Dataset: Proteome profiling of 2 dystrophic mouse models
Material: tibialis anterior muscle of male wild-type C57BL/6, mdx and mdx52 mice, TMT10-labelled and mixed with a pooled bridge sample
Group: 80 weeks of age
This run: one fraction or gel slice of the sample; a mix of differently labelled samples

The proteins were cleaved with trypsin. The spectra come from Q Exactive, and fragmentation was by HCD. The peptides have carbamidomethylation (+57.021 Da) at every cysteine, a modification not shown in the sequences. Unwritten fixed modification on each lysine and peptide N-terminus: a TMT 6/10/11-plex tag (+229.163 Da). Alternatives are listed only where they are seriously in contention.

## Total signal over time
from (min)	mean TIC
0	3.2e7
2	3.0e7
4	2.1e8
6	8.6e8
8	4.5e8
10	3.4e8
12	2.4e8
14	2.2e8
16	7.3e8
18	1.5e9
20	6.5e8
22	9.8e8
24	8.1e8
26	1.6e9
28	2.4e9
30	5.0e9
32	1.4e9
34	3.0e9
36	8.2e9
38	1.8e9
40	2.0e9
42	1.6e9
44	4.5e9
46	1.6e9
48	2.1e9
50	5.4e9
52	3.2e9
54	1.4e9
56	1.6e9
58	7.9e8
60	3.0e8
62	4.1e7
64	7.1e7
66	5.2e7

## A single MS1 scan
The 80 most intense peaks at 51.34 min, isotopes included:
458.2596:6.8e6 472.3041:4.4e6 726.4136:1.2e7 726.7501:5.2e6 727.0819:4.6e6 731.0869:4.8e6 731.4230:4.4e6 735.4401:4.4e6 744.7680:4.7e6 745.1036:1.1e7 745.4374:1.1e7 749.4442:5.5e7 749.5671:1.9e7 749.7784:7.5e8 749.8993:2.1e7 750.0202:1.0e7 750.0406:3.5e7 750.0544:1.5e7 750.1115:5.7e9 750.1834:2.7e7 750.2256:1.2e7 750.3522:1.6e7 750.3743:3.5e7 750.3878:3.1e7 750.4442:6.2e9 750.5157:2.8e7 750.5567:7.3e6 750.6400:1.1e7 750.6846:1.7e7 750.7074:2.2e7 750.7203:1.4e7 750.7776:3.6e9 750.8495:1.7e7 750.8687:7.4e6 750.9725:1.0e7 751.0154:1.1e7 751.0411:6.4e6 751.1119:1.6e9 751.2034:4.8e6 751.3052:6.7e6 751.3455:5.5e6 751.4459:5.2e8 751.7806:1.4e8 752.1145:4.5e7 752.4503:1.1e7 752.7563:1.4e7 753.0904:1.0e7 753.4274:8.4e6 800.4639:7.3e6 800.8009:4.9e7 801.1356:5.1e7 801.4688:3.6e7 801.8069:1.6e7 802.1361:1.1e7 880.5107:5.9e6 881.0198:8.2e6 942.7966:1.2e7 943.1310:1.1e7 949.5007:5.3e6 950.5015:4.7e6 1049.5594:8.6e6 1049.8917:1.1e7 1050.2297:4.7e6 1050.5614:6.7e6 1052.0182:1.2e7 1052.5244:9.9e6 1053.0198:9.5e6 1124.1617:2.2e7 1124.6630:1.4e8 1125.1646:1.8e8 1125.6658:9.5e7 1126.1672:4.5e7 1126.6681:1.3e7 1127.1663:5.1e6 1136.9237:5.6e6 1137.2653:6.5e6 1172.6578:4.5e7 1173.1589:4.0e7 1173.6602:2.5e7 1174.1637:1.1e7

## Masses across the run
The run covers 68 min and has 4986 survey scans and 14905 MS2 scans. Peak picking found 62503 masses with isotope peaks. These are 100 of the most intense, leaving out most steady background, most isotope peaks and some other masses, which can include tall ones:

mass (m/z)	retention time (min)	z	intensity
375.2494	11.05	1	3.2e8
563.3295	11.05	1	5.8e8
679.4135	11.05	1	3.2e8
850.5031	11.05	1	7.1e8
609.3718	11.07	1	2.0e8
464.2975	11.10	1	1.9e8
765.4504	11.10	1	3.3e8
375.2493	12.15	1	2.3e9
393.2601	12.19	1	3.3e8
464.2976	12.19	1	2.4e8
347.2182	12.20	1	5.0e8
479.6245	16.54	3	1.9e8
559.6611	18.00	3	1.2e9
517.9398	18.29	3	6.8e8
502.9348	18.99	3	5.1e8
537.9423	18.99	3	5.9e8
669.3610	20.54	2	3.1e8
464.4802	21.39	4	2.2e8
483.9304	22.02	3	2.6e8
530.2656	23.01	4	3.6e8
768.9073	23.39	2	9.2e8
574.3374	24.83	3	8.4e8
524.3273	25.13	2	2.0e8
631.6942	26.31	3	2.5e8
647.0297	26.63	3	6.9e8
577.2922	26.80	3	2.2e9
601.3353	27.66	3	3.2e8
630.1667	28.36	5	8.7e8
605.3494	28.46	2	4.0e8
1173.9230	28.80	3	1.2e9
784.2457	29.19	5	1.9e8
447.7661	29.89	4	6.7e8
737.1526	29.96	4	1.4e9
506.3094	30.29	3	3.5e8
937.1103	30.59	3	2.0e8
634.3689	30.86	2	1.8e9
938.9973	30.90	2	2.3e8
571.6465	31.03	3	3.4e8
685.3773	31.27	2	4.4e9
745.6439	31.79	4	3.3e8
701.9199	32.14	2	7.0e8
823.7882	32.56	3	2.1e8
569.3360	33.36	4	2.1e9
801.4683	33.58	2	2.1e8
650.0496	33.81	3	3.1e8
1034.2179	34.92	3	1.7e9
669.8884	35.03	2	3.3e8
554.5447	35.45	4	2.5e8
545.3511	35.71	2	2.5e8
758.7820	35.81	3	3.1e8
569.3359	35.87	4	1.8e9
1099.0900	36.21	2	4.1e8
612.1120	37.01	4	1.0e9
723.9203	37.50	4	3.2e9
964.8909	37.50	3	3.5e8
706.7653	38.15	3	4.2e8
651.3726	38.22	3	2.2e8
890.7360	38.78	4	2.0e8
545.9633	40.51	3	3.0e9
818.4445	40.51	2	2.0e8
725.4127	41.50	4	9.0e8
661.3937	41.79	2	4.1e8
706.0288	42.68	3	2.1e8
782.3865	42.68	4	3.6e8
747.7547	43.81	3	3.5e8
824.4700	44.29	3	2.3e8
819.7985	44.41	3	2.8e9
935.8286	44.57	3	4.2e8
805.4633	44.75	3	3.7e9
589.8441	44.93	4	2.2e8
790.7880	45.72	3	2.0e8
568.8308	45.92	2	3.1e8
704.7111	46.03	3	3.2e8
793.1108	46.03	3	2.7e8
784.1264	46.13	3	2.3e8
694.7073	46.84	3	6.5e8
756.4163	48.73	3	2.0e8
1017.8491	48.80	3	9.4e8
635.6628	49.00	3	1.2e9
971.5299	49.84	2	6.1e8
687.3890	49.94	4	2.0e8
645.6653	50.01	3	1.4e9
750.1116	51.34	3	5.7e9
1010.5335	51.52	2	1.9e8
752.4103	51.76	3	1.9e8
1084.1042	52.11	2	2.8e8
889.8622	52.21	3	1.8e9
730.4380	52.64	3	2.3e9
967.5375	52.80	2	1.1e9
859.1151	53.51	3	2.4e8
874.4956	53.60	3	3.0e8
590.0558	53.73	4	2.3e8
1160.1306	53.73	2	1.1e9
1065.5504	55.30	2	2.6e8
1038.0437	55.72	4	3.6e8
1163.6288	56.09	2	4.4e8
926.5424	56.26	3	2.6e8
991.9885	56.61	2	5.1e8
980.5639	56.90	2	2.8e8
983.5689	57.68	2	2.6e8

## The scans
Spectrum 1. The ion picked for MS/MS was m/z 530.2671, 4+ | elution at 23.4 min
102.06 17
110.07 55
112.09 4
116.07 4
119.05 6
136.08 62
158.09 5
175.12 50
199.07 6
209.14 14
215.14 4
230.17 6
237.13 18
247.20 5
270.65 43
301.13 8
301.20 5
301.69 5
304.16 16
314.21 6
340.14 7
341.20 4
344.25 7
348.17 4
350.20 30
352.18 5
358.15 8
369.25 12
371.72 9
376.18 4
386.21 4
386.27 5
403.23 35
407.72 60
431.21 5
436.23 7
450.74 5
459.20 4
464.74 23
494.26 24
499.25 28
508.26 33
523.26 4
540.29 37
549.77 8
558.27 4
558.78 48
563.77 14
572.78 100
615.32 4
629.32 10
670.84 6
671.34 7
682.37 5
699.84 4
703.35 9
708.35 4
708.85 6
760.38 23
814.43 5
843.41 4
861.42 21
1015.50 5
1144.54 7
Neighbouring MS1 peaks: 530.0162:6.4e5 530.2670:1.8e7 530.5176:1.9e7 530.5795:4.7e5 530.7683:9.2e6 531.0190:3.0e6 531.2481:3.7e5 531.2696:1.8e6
Candidates:
1. RPTDDGGSEITGYHVER	0.99
Source protein: Titin (Ttn, A2ASS6)
Marked peaks: 102.06: immonium E; 110.07: immonium H; 112.09: immonium R-NH3; 136.08: immonium Y; 158.09: y1-NH3; 175.12: y1; 209.14: internal HV-CO; 215.14: internal IT; 230.17: intact tag; 237.13: internal HV; 270.65: y4²⁺; 301.13: internal YH; 304.16: y2; 341.20: b4-H2O²⁺; 350.20: b4²⁺; 352.18: y5²⁺; 358.15: internal GYH; 386.21: y3-NH3; 386.27: b1; 403.23: y3; 407.72: b5²⁺; 431.21: y7²⁺; 436.23: b6²⁺; 459.20: internal TGYH; 464.74: b7²⁺; 499.25: b8-H2O²⁺; 508.26: b8²⁺; 523.26: y4-NH3; 540.29: y4; 563.77: b9-H2O²⁺; 572.78: b9²⁺; 629.32: b10²⁺; 670.84: b11-H2O²⁺; 671.34: b11-H2O²⁺ iso1; 682.37: b4-NH3; 699.84: b12-NH3²⁺; 703.35: y5; 708.35: b12²⁺; 708.85: b12²⁺ iso1; 760.38: y6; 814.43: b5; 843.41: y7-H2O; 861.42: y7; 1015.50: b8; 1144.54: b9

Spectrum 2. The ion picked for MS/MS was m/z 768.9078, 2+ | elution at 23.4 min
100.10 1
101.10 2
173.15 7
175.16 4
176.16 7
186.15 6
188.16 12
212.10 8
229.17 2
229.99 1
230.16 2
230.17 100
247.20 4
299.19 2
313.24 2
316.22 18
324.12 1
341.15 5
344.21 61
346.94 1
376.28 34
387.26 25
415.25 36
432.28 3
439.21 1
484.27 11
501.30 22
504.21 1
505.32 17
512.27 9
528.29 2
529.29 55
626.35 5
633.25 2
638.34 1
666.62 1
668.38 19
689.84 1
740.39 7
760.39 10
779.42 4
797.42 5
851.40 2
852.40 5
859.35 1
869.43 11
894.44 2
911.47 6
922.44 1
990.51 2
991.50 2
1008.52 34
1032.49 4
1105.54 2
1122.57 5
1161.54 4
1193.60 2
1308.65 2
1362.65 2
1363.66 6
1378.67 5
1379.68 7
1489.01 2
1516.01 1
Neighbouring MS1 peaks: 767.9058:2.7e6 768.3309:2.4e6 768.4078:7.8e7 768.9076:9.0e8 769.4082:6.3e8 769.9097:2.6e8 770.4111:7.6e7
Candidates:
1. NANPNEYEK	0.99
Source protein: Myosin-binding protein C, slow-type (Mybpc1, Q6P6L5)
Marked peaks: 212.10: internal NP; 230.17: intact tag; 316.22: a1; 341.15: internal PNE; 344.21: b1; 376.28: y1; 387.26: a2; 415.25: b2; 501.30: a3; 504.21: internal PNEY; 505.32: y2; 512.27: b3-NH3; 529.29: b3; 626.35: b4; 633.25: internal PNEYE; 668.38: y3; 740.39: b5; 760.39: p-NH3²⁺; 779.42: y4-H2O; 797.42: y4; 852.40: b6-NH3; 869.43: b6; 894.44: y5-NH3; 911.47: y5; 990.51: y6-H2O; 991.50: y6-NH3; 1008.52: y6; 1032.49: b7; 1105.54: y7-NH3; 1122.57: y7; 1161.54: b8; 1193.60: y8

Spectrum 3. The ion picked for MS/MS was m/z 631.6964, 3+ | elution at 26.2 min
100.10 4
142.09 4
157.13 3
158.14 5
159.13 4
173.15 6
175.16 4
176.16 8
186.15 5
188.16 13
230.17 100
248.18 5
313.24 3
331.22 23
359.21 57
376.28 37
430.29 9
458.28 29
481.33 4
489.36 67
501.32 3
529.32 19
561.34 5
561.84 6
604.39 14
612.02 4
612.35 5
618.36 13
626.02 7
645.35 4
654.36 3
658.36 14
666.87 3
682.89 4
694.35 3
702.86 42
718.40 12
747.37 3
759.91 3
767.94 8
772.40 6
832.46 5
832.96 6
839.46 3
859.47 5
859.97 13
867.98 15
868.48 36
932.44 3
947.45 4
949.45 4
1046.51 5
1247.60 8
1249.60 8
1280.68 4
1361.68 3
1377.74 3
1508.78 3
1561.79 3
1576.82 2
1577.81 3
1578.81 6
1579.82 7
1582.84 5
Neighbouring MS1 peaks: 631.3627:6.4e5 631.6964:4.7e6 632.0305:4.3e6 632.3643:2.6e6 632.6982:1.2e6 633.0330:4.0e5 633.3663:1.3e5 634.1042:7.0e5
Candidates:
1. EVAENCKDIK	0.99
Source protein: Isocitrate dehydrogenase [NAD] subunit alpha, mitochondrial (Idh3a, Q9D6R2)
Marked peaks: 230.17: intact tag; 331.22: a1; 359.21: b1; 376.28: y1; 430.29: a2; 458.28: b2; 481.33: y4²⁺; 489.36: y2; 501.32: a3; 529.32: b3; 561.34: y5²⁺; 561.84: y5²⁺ iso1; 604.39: y3; 618.36: y6²⁺; 626.02: p-NH3³⁺; 645.35: b7²⁺; 658.36: b4; 682.89: y7²⁺; 694.35: b8-NH3²⁺; 702.86: b8²⁺; 718.40: y8²⁺; 747.37: internal NCKD; 767.94: y9²⁺; 772.40: b5; 932.44: b6

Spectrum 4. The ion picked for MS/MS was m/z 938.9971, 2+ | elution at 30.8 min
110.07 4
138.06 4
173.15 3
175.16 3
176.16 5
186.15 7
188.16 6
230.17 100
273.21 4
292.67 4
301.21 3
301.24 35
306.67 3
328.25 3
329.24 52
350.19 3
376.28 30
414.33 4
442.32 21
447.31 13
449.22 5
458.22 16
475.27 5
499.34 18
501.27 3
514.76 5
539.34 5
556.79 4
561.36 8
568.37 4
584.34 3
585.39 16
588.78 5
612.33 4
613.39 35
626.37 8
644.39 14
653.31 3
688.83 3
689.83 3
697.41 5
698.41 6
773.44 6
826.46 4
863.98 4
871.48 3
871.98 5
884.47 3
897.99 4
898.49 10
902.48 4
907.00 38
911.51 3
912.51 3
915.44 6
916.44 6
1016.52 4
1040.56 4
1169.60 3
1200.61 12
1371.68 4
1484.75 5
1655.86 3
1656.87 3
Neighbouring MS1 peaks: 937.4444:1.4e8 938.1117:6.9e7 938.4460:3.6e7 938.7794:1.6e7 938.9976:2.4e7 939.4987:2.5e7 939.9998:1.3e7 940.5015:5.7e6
Candidates:
1. VLGNPSNEEM[Oxidation]NAK	0.99
Source protein: Myosin light chain 1/3, skeletal muscle isoform (Myl1, P05977)
Marked peaks: 230.17: intact tag; 301.24: a1; 329.24: b1; 376.28: y1; 414.33: a2; 442.32: b2; 447.31: y2; 499.34: b3; 561.36: y3; 585.39: a4; 613.39: b4; 644.39: y4-CH4SO; 689.83: y10²⁺; 773.44: y5-CH4SO; 902.48: y6-CH4SO; 907.00: p-CH4SO²⁺; 911.51: b7; 912.51: b7 iso1; 1016.52: y7-CH4SO; 1040.56: b8; 1169.60: b9; 1200.61: y9-CH4SO

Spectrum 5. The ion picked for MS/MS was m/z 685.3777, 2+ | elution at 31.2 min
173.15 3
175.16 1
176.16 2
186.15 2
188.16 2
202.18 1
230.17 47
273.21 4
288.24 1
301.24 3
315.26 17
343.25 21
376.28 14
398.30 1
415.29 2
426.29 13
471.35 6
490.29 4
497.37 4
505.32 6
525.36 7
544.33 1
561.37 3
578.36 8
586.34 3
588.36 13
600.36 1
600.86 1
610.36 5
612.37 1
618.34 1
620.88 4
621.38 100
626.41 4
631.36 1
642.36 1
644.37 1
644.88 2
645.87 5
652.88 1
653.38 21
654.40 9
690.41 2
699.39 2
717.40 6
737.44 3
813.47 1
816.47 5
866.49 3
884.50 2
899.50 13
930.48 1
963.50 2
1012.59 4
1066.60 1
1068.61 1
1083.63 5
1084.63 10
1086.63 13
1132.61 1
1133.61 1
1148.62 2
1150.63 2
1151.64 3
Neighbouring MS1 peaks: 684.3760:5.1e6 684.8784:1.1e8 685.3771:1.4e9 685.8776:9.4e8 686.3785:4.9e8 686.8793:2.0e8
Candidates:
1. LM[Oxidation]VEM[Oxidation]EK	0.90
Source protein: Creatine kinase M-type (Ckm, P07310)
Marked peaks: 230.17: intact tag; 315.26: a1; 343.25: b1; 376.28: y1; 426.29: b2-CH4SO; 490.29: b2; 505.32: y2; 525.36: b3-CH4SO; 561.37: a3; 588.36: y3-CH4SO; 653.38: p-CH4SO²⁺; 654.40: b4-CH4SO; 717.40: y4-CH4SO; 816.47: y5-CH4SO; 930.48: b6-CH4SO; 963.50: y6-CH4SO

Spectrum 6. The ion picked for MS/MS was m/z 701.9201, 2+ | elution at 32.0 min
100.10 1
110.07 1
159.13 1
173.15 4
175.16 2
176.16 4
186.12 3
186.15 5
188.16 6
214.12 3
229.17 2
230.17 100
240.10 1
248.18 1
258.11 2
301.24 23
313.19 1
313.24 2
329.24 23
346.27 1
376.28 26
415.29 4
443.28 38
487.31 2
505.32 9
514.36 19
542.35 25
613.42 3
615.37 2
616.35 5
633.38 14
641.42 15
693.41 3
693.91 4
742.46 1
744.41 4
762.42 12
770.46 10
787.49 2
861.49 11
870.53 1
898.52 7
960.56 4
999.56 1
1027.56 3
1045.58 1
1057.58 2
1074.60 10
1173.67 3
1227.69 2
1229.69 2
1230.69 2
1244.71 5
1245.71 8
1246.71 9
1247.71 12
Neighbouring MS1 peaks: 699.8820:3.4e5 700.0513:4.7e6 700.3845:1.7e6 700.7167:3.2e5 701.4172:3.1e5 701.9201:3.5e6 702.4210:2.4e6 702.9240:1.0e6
Candidates:
1. VNVVEQEK	0.99
Source protein: Alpha-enolase (Eno1, P17182)
Marked peaks: 186.12: internal NV-CO; 214.12: internal NV; 230.17: intact tag; 240.10: internal EQ-H2O; 258.11: internal EQ; 301.24: a1; 313.19: internal NVV; 329.24: b1; 376.28: y1; 415.29: a2; 443.28: b2; 487.31: y2-H2O; 505.32: y2; 514.36: a3; 542.35: b3; 613.42: a4; 615.37: y3-H2O; 616.35: y3-NH3; 633.38: y3; 641.42: b4; 693.41: p-NH3²⁺; 693.91: p-NH3²⁺ iso1; 742.46: a5; 744.41: y4-H2O; 762.42: y4; 770.46: b5; 861.49: y5; 870.53: a6; 898.52: b6; 960.56: y6; 999.56: a7; 1027.56: b7; 1057.58: y7-NH3; 1074.60: y7

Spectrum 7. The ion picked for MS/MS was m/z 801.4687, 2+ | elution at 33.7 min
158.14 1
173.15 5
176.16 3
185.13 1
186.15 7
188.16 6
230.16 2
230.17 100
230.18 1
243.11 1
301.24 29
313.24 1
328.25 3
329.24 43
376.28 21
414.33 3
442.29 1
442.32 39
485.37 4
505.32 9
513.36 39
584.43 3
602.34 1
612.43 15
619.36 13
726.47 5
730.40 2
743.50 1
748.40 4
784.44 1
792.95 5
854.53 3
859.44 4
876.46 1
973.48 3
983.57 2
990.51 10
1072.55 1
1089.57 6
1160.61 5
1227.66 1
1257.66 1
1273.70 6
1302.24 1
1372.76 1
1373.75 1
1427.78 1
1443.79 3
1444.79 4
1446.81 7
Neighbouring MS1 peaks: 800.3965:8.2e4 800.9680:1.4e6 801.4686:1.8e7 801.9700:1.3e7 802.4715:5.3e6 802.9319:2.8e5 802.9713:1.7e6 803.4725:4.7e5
Candidates:
1. VLAVNQENEK	0.99
Source protein: Alpha-actinin-3 (Actn3, O88990)
Marked peaks: 185.13: internal LA; 230.17: intact tag; 243.11: internal NQ; 301.24: a1; 329.24: b1; 376.28: y1; 414.33: a2; 442.32: b2; 485.37: a3; 505.32: y2; 513.36: b3; 584.43: a4; 602.34: y3-NH3; 612.43: b4; 619.36: y3; 726.47: b5; 730.40: y4-H2O; 748.40: y4; 792.95: p-NH3²⁺; 854.53: b6; 859.44: y5-NH3; 876.46: y5; 973.48: y6-NH3; 983.57: b7; 990.51: y6; 1072.55: y7-NH3; 1089.57: y7; 1160.61: y8; 1273.70: y9

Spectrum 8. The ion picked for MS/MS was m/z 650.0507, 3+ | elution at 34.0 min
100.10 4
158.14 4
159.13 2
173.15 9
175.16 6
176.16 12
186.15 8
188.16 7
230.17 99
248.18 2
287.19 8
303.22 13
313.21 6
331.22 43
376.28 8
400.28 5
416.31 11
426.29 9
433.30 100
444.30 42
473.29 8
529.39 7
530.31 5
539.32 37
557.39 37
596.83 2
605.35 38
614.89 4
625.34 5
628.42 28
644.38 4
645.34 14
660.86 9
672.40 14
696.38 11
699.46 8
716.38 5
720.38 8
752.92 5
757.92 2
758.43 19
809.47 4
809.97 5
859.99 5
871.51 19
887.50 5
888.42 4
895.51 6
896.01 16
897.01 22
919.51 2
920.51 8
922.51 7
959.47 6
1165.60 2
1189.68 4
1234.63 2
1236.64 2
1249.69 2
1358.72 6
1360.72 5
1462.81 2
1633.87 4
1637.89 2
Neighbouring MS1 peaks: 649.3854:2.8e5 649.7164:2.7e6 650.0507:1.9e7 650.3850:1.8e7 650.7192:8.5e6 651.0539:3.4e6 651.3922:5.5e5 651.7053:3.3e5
Candidates:
1. TLLAAGDKDGDGK	0.99
Source protein: Parvalbumin alpha (Pvalb, P32848)
Marked peaks: 230.17: intact tag; 303.22: a1; 331.22: b1; 376.28: y1; 416.31: a2; 426.29: b2-H2O; 433.30: y2; 444.30: b2; 473.29: internal DK; 529.39: a3; 530.31: y3-H2O; 539.32: y6²⁺; 557.39: b3; 596.83: y7²⁺; 605.35: y4; 614.89: b8²⁺; 625.34: y8²⁺; 628.42: b4; 645.34: internal GDKD; 660.86: y9²⁺; 672.40: b9²⁺; 696.38: y10²⁺; 699.46: b5; 720.38: y5; 752.92: y11²⁺; 758.43: b11²⁺; 809.47: y12²⁺; 809.97: y12²⁺ iso1; 871.51: b7; 1249.69: y8

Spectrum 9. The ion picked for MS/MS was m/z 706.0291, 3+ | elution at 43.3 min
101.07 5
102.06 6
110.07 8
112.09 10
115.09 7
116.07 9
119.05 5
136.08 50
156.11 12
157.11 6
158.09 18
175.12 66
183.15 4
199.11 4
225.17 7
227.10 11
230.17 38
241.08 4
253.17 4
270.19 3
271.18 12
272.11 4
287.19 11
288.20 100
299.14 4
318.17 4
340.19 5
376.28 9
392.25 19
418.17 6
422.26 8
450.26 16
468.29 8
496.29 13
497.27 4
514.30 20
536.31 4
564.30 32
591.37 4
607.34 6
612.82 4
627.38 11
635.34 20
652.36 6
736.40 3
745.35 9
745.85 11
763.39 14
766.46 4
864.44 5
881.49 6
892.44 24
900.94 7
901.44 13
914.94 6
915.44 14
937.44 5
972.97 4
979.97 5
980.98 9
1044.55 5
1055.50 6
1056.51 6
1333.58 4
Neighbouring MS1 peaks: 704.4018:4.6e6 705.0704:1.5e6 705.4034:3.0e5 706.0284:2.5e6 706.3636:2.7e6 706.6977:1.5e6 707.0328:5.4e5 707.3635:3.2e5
Candidates:
1. GYNAQEYYDRIPELR	0.99
Source protein: Glycogen phosphorylase, muscle form (Pygm, Q9WUB3)
Marked peaks: 101.07: immonium Q; 102.06: immonium E; 112.09: immonium R-NH3; 136.08: immonium Y; 157.11: y1-H2O; 158.09: y1-NH3; 175.12: y1; 199.11: internal PE-CO; 227.10: internal PE; 230.17: intact tag; 270.19: y2-H2O; 271.18: y2-NH3; 287.19: b1; 288.20: y2; 340.19: internal IPE; 392.25: y6²⁺; 422.26: a2; 450.26: b2; 496.29: y4-H2O; 497.27: y4-NH3; 514.30: y4; 536.31: a3; 564.30: b3; 607.34: a4; 612.82: y9²⁺; 627.38: y5; 635.34: b4; 745.35: b10²⁺; 745.85: b10²⁺ iso1; 763.39: b5; 766.46: y6-NH3; 864.44: a6; 881.49: y7-NH3; 892.44: b6; 914.94: b13²⁺; 915.44: y14²⁺; 1044.55: y8-NH3; 1055.50: b7; 1056.51: b7 iso1; 1333.58: b9

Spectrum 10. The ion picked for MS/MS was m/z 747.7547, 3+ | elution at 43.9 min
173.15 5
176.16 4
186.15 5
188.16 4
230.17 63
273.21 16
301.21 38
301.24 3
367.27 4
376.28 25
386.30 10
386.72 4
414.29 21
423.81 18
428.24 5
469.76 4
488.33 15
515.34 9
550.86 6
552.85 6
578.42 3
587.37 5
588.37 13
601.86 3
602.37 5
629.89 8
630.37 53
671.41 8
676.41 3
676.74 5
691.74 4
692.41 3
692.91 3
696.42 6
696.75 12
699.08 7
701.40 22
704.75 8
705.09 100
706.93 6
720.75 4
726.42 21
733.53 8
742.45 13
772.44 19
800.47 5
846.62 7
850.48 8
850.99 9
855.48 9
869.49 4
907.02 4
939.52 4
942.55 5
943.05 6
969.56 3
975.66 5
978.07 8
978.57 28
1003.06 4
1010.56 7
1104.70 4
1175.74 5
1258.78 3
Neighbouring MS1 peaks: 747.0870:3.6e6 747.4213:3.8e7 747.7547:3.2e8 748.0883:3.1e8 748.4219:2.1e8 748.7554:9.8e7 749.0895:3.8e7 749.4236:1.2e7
Candidates:
1. AITDAAM[Oxidation]M[Oxidation]AEELKK	0.99
Source protein: Myosin-4 (Myh4, Q5SX39) (or a close relative)
Marked peaks: 230.17: intact tag; 273.21: a1; 301.21: b1; 367.27: y2²⁺; 376.28: y1; 386.30: a2; 414.29: b2; 423.81: y3²⁺; 488.33: y4²⁺; 515.34: b3; 552.85: y5²⁺; 588.37: y6²⁺; 602.37: a4; 630.37: b4; 701.40: b5; 726.42: p-CH4SO³⁺; 733.53: y2; 772.44: b6; 846.62: y3; 855.48: b7-CH4SO; 975.66: y4; 1104.70: y5; 1175.74: y6; 1258.78: y7-CH4SO

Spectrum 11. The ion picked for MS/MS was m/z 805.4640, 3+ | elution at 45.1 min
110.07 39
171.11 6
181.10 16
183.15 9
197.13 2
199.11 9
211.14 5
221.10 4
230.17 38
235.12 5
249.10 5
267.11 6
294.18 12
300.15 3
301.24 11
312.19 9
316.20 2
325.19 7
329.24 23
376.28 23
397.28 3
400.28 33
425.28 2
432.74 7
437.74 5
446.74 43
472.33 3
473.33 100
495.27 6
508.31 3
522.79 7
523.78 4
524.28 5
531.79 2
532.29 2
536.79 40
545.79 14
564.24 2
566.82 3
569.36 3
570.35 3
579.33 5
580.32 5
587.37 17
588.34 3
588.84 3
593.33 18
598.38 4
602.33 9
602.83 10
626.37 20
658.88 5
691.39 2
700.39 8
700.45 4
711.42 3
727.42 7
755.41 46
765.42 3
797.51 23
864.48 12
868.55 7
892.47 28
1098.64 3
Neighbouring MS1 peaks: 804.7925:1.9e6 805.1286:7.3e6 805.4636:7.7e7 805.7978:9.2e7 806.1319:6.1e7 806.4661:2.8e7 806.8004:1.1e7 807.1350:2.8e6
Candidates:
1. VAPEEHPTLLTEAPLNPK	0.99
Source protein: Actin, alpha skeletal muscle (Acta1, P68134) (or a close relative)
Marked peaks: 110.07: immonium H; 171.11: internal PT-CO; 181.10: internal PT-H2O; 183.15: internal PL-CO; 199.11: internal PT; 211.14: internal PL; 230.17: intact tag; 235.12: internal HP; 249.10: internal EH-H2O; 267.11: internal EH; 294.18: internal PTL-H2O; 301.24: a1; 312.19: internal PTL; 325.19: internal PLN; 329.24: b1; 376.28: y1; 400.28: b2; 425.28: internal PTLL; 437.74: b6-H2O²⁺; 446.74: b6²⁺; 473.33: y2; 495.27: b7²⁺; 536.79: b8-H2O²⁺; 545.79: b8²⁺; 569.36: y3-H2O; 570.35: y3-NH3; 587.37: y3; 593.33: b9-H2O²⁺; 598.38: a4; 602.33: b9²⁺; 602.83: b9²⁺ iso1; 626.37: b4; 658.88: b10²⁺; 700.39: b11-H2O²⁺; 700.45: y4; 727.42: a5; 755.41: b5; 797.51: y5; 864.48: a6; 868.55: y6; 892.47: b6; 1098.64: y8

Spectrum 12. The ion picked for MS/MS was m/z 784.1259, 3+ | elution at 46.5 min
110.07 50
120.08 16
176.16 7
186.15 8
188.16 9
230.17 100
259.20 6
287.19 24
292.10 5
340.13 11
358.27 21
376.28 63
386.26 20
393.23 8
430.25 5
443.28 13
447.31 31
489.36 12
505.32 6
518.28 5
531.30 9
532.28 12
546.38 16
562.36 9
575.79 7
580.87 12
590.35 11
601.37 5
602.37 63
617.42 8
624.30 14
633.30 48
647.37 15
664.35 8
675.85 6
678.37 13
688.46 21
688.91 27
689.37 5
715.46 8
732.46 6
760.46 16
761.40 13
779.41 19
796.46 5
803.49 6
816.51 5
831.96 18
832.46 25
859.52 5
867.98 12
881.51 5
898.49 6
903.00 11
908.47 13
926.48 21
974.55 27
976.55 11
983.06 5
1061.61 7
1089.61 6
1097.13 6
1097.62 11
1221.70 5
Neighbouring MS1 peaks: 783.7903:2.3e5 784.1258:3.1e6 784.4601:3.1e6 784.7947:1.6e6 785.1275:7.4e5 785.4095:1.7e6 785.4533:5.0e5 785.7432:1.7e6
Candidates:
1. GVGFGLVDSEKDAAVAK	0.99
Source protein: Calsequestrin-1 (Casq1, O09165)
Marked peaks: 120.08: immonium F; 230.17: intact tag; 259.20: a1; 287.19: b1; 358.27: a2; 376.28: y1; 386.26: b2; 443.28: b3; 447.31: y2; 546.38: y3; 562.36: a4; 580.87: y7²⁺; 590.35: b4; 617.42: y4; 647.37: b5; 688.46: y5; 688.91: y9²⁺; 689.37: internal DSEK; 732.46: a6; 760.46: b6; 803.49: y6; 831.96: b12²⁺; 832.46: b12²⁺ iso1; 859.52: b7; 903.00: b14²⁺; 974.55: b8; 983.06: y15²⁺

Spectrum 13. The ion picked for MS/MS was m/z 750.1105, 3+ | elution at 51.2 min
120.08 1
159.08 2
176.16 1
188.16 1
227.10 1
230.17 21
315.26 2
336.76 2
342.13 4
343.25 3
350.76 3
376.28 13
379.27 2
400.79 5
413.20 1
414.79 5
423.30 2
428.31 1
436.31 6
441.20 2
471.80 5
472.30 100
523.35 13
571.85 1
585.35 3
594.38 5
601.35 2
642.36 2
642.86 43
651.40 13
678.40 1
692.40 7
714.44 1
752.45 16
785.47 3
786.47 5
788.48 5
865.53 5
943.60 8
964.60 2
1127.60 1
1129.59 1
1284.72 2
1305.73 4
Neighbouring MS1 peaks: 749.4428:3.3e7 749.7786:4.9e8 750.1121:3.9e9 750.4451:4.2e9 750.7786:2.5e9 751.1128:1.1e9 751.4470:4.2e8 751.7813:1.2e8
Candidates:
1. LKGADPEDVITGAFK	0.99
Source protein: Myosin regulatory light chain 11 (Myl11, P97457)
Marked peaks: 120.08: immonium F; 159.08: internal TG; 227.10: internal PE; 230.17: intact tag; 315.26: a1; 342.13: internal DPE; 343.25: b1; 350.76: b2²⁺; 376.28: y1; 379.27: b3²⁺; 414.79: b4²⁺; 441.20: internal PEDV; 472.30: b5²⁺; 523.35: y2; 585.35: b7²⁺; 594.38: y3; 601.35: internal KGAD; 642.86: b8²⁺; 651.40: y4; 692.40: b9²⁺; 752.45: y5; 865.53: y6; 943.60: b5; 964.60: y7; 1284.72: b8; 1305.73: y10

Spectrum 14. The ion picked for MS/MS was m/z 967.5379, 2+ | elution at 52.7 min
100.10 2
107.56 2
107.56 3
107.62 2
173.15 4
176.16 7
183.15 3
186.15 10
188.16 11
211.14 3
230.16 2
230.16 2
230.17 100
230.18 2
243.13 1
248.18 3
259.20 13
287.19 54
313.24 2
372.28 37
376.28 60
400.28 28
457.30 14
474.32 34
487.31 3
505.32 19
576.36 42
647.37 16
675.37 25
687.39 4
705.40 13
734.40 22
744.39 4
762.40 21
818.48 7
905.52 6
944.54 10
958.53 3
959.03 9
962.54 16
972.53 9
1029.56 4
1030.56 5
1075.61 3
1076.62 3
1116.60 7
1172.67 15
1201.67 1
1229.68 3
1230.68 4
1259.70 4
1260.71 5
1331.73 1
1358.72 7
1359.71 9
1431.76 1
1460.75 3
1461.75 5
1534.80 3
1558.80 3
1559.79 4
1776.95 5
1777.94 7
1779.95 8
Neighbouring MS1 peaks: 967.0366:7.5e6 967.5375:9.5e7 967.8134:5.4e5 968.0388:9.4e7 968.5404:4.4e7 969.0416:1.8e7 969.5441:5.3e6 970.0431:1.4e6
Candidates:
1. GIGW[Dioxidation]SPLGSLEAEK	0.90
Source protein: Nebulin (Neb, A0A571BF58)
Marked peaks: 183.15: internal PL-CO; 211.14: internal PL; 230.17: intact tag; 243.13: internal LE; 259.20: a1; 287.19: b1; 372.28: a2; 376.28: y1; 400.28: b2; 457.30: b3; 487.31: y2-H2O; 505.32: y2; 576.36: y3; 647.37: a4; 675.37: b4; 687.39: y4-H2O; 705.40: y4; 734.40: a5; 744.39: b5-H2O; 762.40: b5; 818.48: y5; 905.52: y6; 944.54: a7; 958.53: p-H2O²⁺; 962.54: y7; 972.53: b7; 1029.56: b8; 1030.56: b8 iso1; 1075.61: y8; 1076.62: y8 iso1; 1116.60: b9; 1172.67: y9; 1201.67: a10; 1229.68: b10; 1230.68: b10 iso1; 1259.70: y10; 1260.71: y10 iso1; 1358.72: b11; 1359.71: b11 iso1; 1460.75: y11-NH3; 1461.75: y11-NH3 iso1; 1534.80: y12; 1558.80: b13; 1559.79: b13 iso1

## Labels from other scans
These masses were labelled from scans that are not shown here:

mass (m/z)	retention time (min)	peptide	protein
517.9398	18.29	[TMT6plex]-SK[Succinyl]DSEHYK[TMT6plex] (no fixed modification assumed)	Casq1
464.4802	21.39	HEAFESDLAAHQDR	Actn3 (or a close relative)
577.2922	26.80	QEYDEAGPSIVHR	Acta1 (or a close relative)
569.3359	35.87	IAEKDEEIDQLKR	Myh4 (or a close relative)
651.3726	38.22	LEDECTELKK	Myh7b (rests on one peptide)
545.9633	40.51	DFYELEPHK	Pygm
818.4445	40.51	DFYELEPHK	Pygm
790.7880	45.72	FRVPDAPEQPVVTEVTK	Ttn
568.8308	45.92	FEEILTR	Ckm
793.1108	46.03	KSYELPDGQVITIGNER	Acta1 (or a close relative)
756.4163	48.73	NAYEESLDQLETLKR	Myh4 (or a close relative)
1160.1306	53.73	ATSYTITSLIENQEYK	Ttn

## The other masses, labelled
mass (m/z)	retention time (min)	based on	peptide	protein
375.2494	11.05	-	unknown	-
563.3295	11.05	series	probably an ethoxylated polymer, in a series 44.026 Da apart in neutral mass	-
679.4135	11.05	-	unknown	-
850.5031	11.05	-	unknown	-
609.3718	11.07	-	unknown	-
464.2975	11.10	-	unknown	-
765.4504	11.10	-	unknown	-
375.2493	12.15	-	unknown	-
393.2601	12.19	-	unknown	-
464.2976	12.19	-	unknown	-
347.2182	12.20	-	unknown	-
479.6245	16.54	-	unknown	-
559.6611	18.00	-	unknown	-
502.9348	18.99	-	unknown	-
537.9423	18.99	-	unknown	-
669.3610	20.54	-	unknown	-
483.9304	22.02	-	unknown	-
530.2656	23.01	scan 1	RPTDDGGSEITGYHVER	Ttn
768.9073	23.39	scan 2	NANPNEYEK	Mybpc1
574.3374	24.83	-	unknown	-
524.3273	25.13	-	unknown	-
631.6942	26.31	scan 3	EVAENCKDIK	Idh3a
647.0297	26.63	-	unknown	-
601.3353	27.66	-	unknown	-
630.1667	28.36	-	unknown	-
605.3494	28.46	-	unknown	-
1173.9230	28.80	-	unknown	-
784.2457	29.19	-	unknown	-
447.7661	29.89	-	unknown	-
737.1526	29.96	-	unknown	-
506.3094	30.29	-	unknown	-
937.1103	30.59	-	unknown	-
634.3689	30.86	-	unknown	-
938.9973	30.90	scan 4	VLGNPSNEEM[Oxidation]NAK	Myl1
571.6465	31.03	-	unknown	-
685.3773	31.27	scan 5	LM[Oxidation]VEM[Oxidation]EK	Ckm
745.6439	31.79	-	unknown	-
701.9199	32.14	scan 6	VNVVEQEK	Eno1
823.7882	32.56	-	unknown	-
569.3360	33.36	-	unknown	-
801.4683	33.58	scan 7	VLAVNQENEK	Actn3
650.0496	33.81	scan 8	TLLAAGDKDGDGK	Pvalb
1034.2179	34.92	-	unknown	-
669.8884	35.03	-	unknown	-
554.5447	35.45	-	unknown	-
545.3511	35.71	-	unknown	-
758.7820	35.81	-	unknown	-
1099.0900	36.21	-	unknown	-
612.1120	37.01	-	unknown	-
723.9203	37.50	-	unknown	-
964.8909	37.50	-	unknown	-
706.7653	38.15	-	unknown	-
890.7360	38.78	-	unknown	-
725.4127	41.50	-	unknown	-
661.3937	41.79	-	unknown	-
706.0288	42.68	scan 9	GYNAQEYYDRIPELR	Pygm
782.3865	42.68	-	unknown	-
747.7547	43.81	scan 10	AITDAAM[Oxidation]M[Oxidation]AEELKK	Myh4 (or a close relative)
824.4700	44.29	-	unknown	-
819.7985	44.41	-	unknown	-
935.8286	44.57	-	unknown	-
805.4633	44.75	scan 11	VAPEEHPTLLTEAPLNPK	Acta1 (or a close relative)
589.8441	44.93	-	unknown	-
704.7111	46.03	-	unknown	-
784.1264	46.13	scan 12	GVGFGLVDSEKDAAVAK	Casq1
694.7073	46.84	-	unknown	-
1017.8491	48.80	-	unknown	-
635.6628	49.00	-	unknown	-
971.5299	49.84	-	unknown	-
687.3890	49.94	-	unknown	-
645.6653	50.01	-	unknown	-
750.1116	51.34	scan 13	LKGADPEDVITGAFK	Myl11
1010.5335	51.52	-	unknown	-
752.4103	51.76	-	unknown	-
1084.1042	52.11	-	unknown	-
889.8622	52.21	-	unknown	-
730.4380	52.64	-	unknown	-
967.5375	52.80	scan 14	GIGW[Dioxidation]SPLGSLEAEK	Neb
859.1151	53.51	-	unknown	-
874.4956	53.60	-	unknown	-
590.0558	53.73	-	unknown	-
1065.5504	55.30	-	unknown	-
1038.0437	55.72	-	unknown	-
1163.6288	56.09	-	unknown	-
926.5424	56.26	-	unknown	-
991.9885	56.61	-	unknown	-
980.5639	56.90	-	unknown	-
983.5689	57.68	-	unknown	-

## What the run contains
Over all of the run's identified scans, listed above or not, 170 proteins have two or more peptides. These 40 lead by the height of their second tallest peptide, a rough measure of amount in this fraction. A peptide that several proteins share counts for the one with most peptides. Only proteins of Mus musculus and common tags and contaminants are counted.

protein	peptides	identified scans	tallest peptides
Actin, alpha skeletal muscle (Acta1, P68134) (or a close relative)	14	33	3.7e9 2.2e9 2.8e8
Titin (Ttn, A2ASS6)	206	243	1.1e9 3.6e8 2.0e8
Myosin-4 (Myh4, Q5SX39)	76	132	1.8e9 3.5e8 2.0e8
Creatine kinase M-type (Ckm, P07310)	10	17	4.4e9 3.1e8 4.5e7
Myosin light chain 1/3, skeletal muscle isoform (Myl1, P05977)	11	28	5.4e9 2.3e8 1.1e8
Calsequestrin-1 (Casq1, O09165)	9	12	6.8e8 2.3e8 9.7e7
Alpha-actinin-3 (Actn3, O88990)	22	39	2.2e8 2.1e8 1.8e8
Glycogen phosphorylase, muscle form (Pygm, Q9WUB3)	19	35	3.0e9 2.1e8 5.2e7
Tropomyosin alpha-1 chain (Tpm1, P58771)	25	51	1.3e8 1.1e8 1.0e8
Myosin regulatory light chain 11 (Myl11, P97457)	15	33	5.7e9 1.1e8 9.7e7
Alpha-actinin-2 (Actn2, Q9JI91)	14	26	1.0e8 1.0e8 1.6e7
Obscurin (Obscn, A2AAJ9)	9	12	1.7e8 9.5e7 6.2e6
Phosphoglycerate mutase 2 (Pgam2, O70250)	4	9	1.4e8 8.7e7 4.9e7
Tropomyosin beta chain (Tpm2, P58774)	13	19	9.1e7 7.4e7 3.6e7
Parvalbumin alpha (Pvalb, P32848)	3	6	3.1e8 5.9e7 1.1e7
Nebulin (Neb, A0A571BF58)	78	102	1.1e9 5.4e7 3.6e7
Myosin-1 (Myh1, Q5SX40)	25	40	8.0e7 5.4e7 4.3e7
Fructose-bisphosphate aldolase A (Aldoa, P05064)	8	9	1.1e8 5.2e7 4.5e7
Actin, cytoplasmic 2 (Actg1, P63260) (or a close relative)	3	7	6.5e7 4.2e7 5.0e5
Sarcoplasmic/endoplasmic reticulum calcium ATPase 1 (Atp2a1, Q8R429)	17	21	8.8e7 4.0e7 2.8e7
Myosin-binding protein C, fast-type (Mybpc2, Q5XKE0)	13	17	4.4e7 3.4e7 1.3e7
Myomesin-1 (Myom1, Q62234)	12	15	4.3e7 3.2e7 5.7e6
Plectin (Plec, Q9QXS1)	14	16	6.4e7 3.1e7 2.3e7
Beta-enolase (Eno3, P21550)	10	13	1.2e8 3.0e7 1.5e7
Albumin (Alb, P07724)	13	14	3.5e7 2.7e7 1.7e7
Troponin T, fast skeletal muscle (Tnnt3, Q9QZ47)	10	13	3.3e7 2.6e7 1.6e7
Triosephosphate isomerase (Tpi1, P17751)	3	4	2.0e8 2.4e7 1.6e6
3-hydroxyisobutyryl-CoA hydrolase, mitochondrial (Hibch, Q8QZS1)	2	3	1.2e8 2.3e7
Collagen alpha-1(III) chain (Col3a1, P08121)	4	6	1.4e8 2.2e7 1.3e6
Myosin-binding protein C, slow-type (Mybpc1, Q6P6L5)	12	14	9.2e8 1.7e7 1.3e7
Glyceraldehyde-3-phosphate dehydrogenase (Gapdh, P16858)	3	6	1.6e7 1.5e7 1.2e7
Troponin I, fast skeletal muscle (Tnni2, P13412)	3	5	7.1e7 1.5e7 1.1e7
Troponin C, skeletal muscle (Tnnc2, P20801)	5	8	3.8e7 1.4e7 1.3e7
AHNAK nucleoprotein (Ahnak, E9Q616)	5	7	1.7e7 1.3e7 1.3e7
Cytoskeleton-associated protein 4 (Ckap4, Q8BMK4)	2	3	2.0e7 1.2e7
Ryanodine receptor 1 (Ryr1, E9PZQ0)	9	13	2.0e7 1.1e7 6.1e6
Malate dehydrogenase, mitochondrial (Mdh2, P08249)	5	6	2.2e7 1.1e7 8.2e6
Keratin, type II cytoskeletal 1 (KRT1, P04264, Homo sapiens), a common contaminant	6	6	1.9e7 9.9e6 3.9e6
Vesicle-associated membrane protein-associated protein B (Vapb, Q9QY76)	2	2	1.9e7 9.9e6
Myomesin 2 (Myom2, Q14BI5)	15	17	3.4e7 9.8e6 5.9e6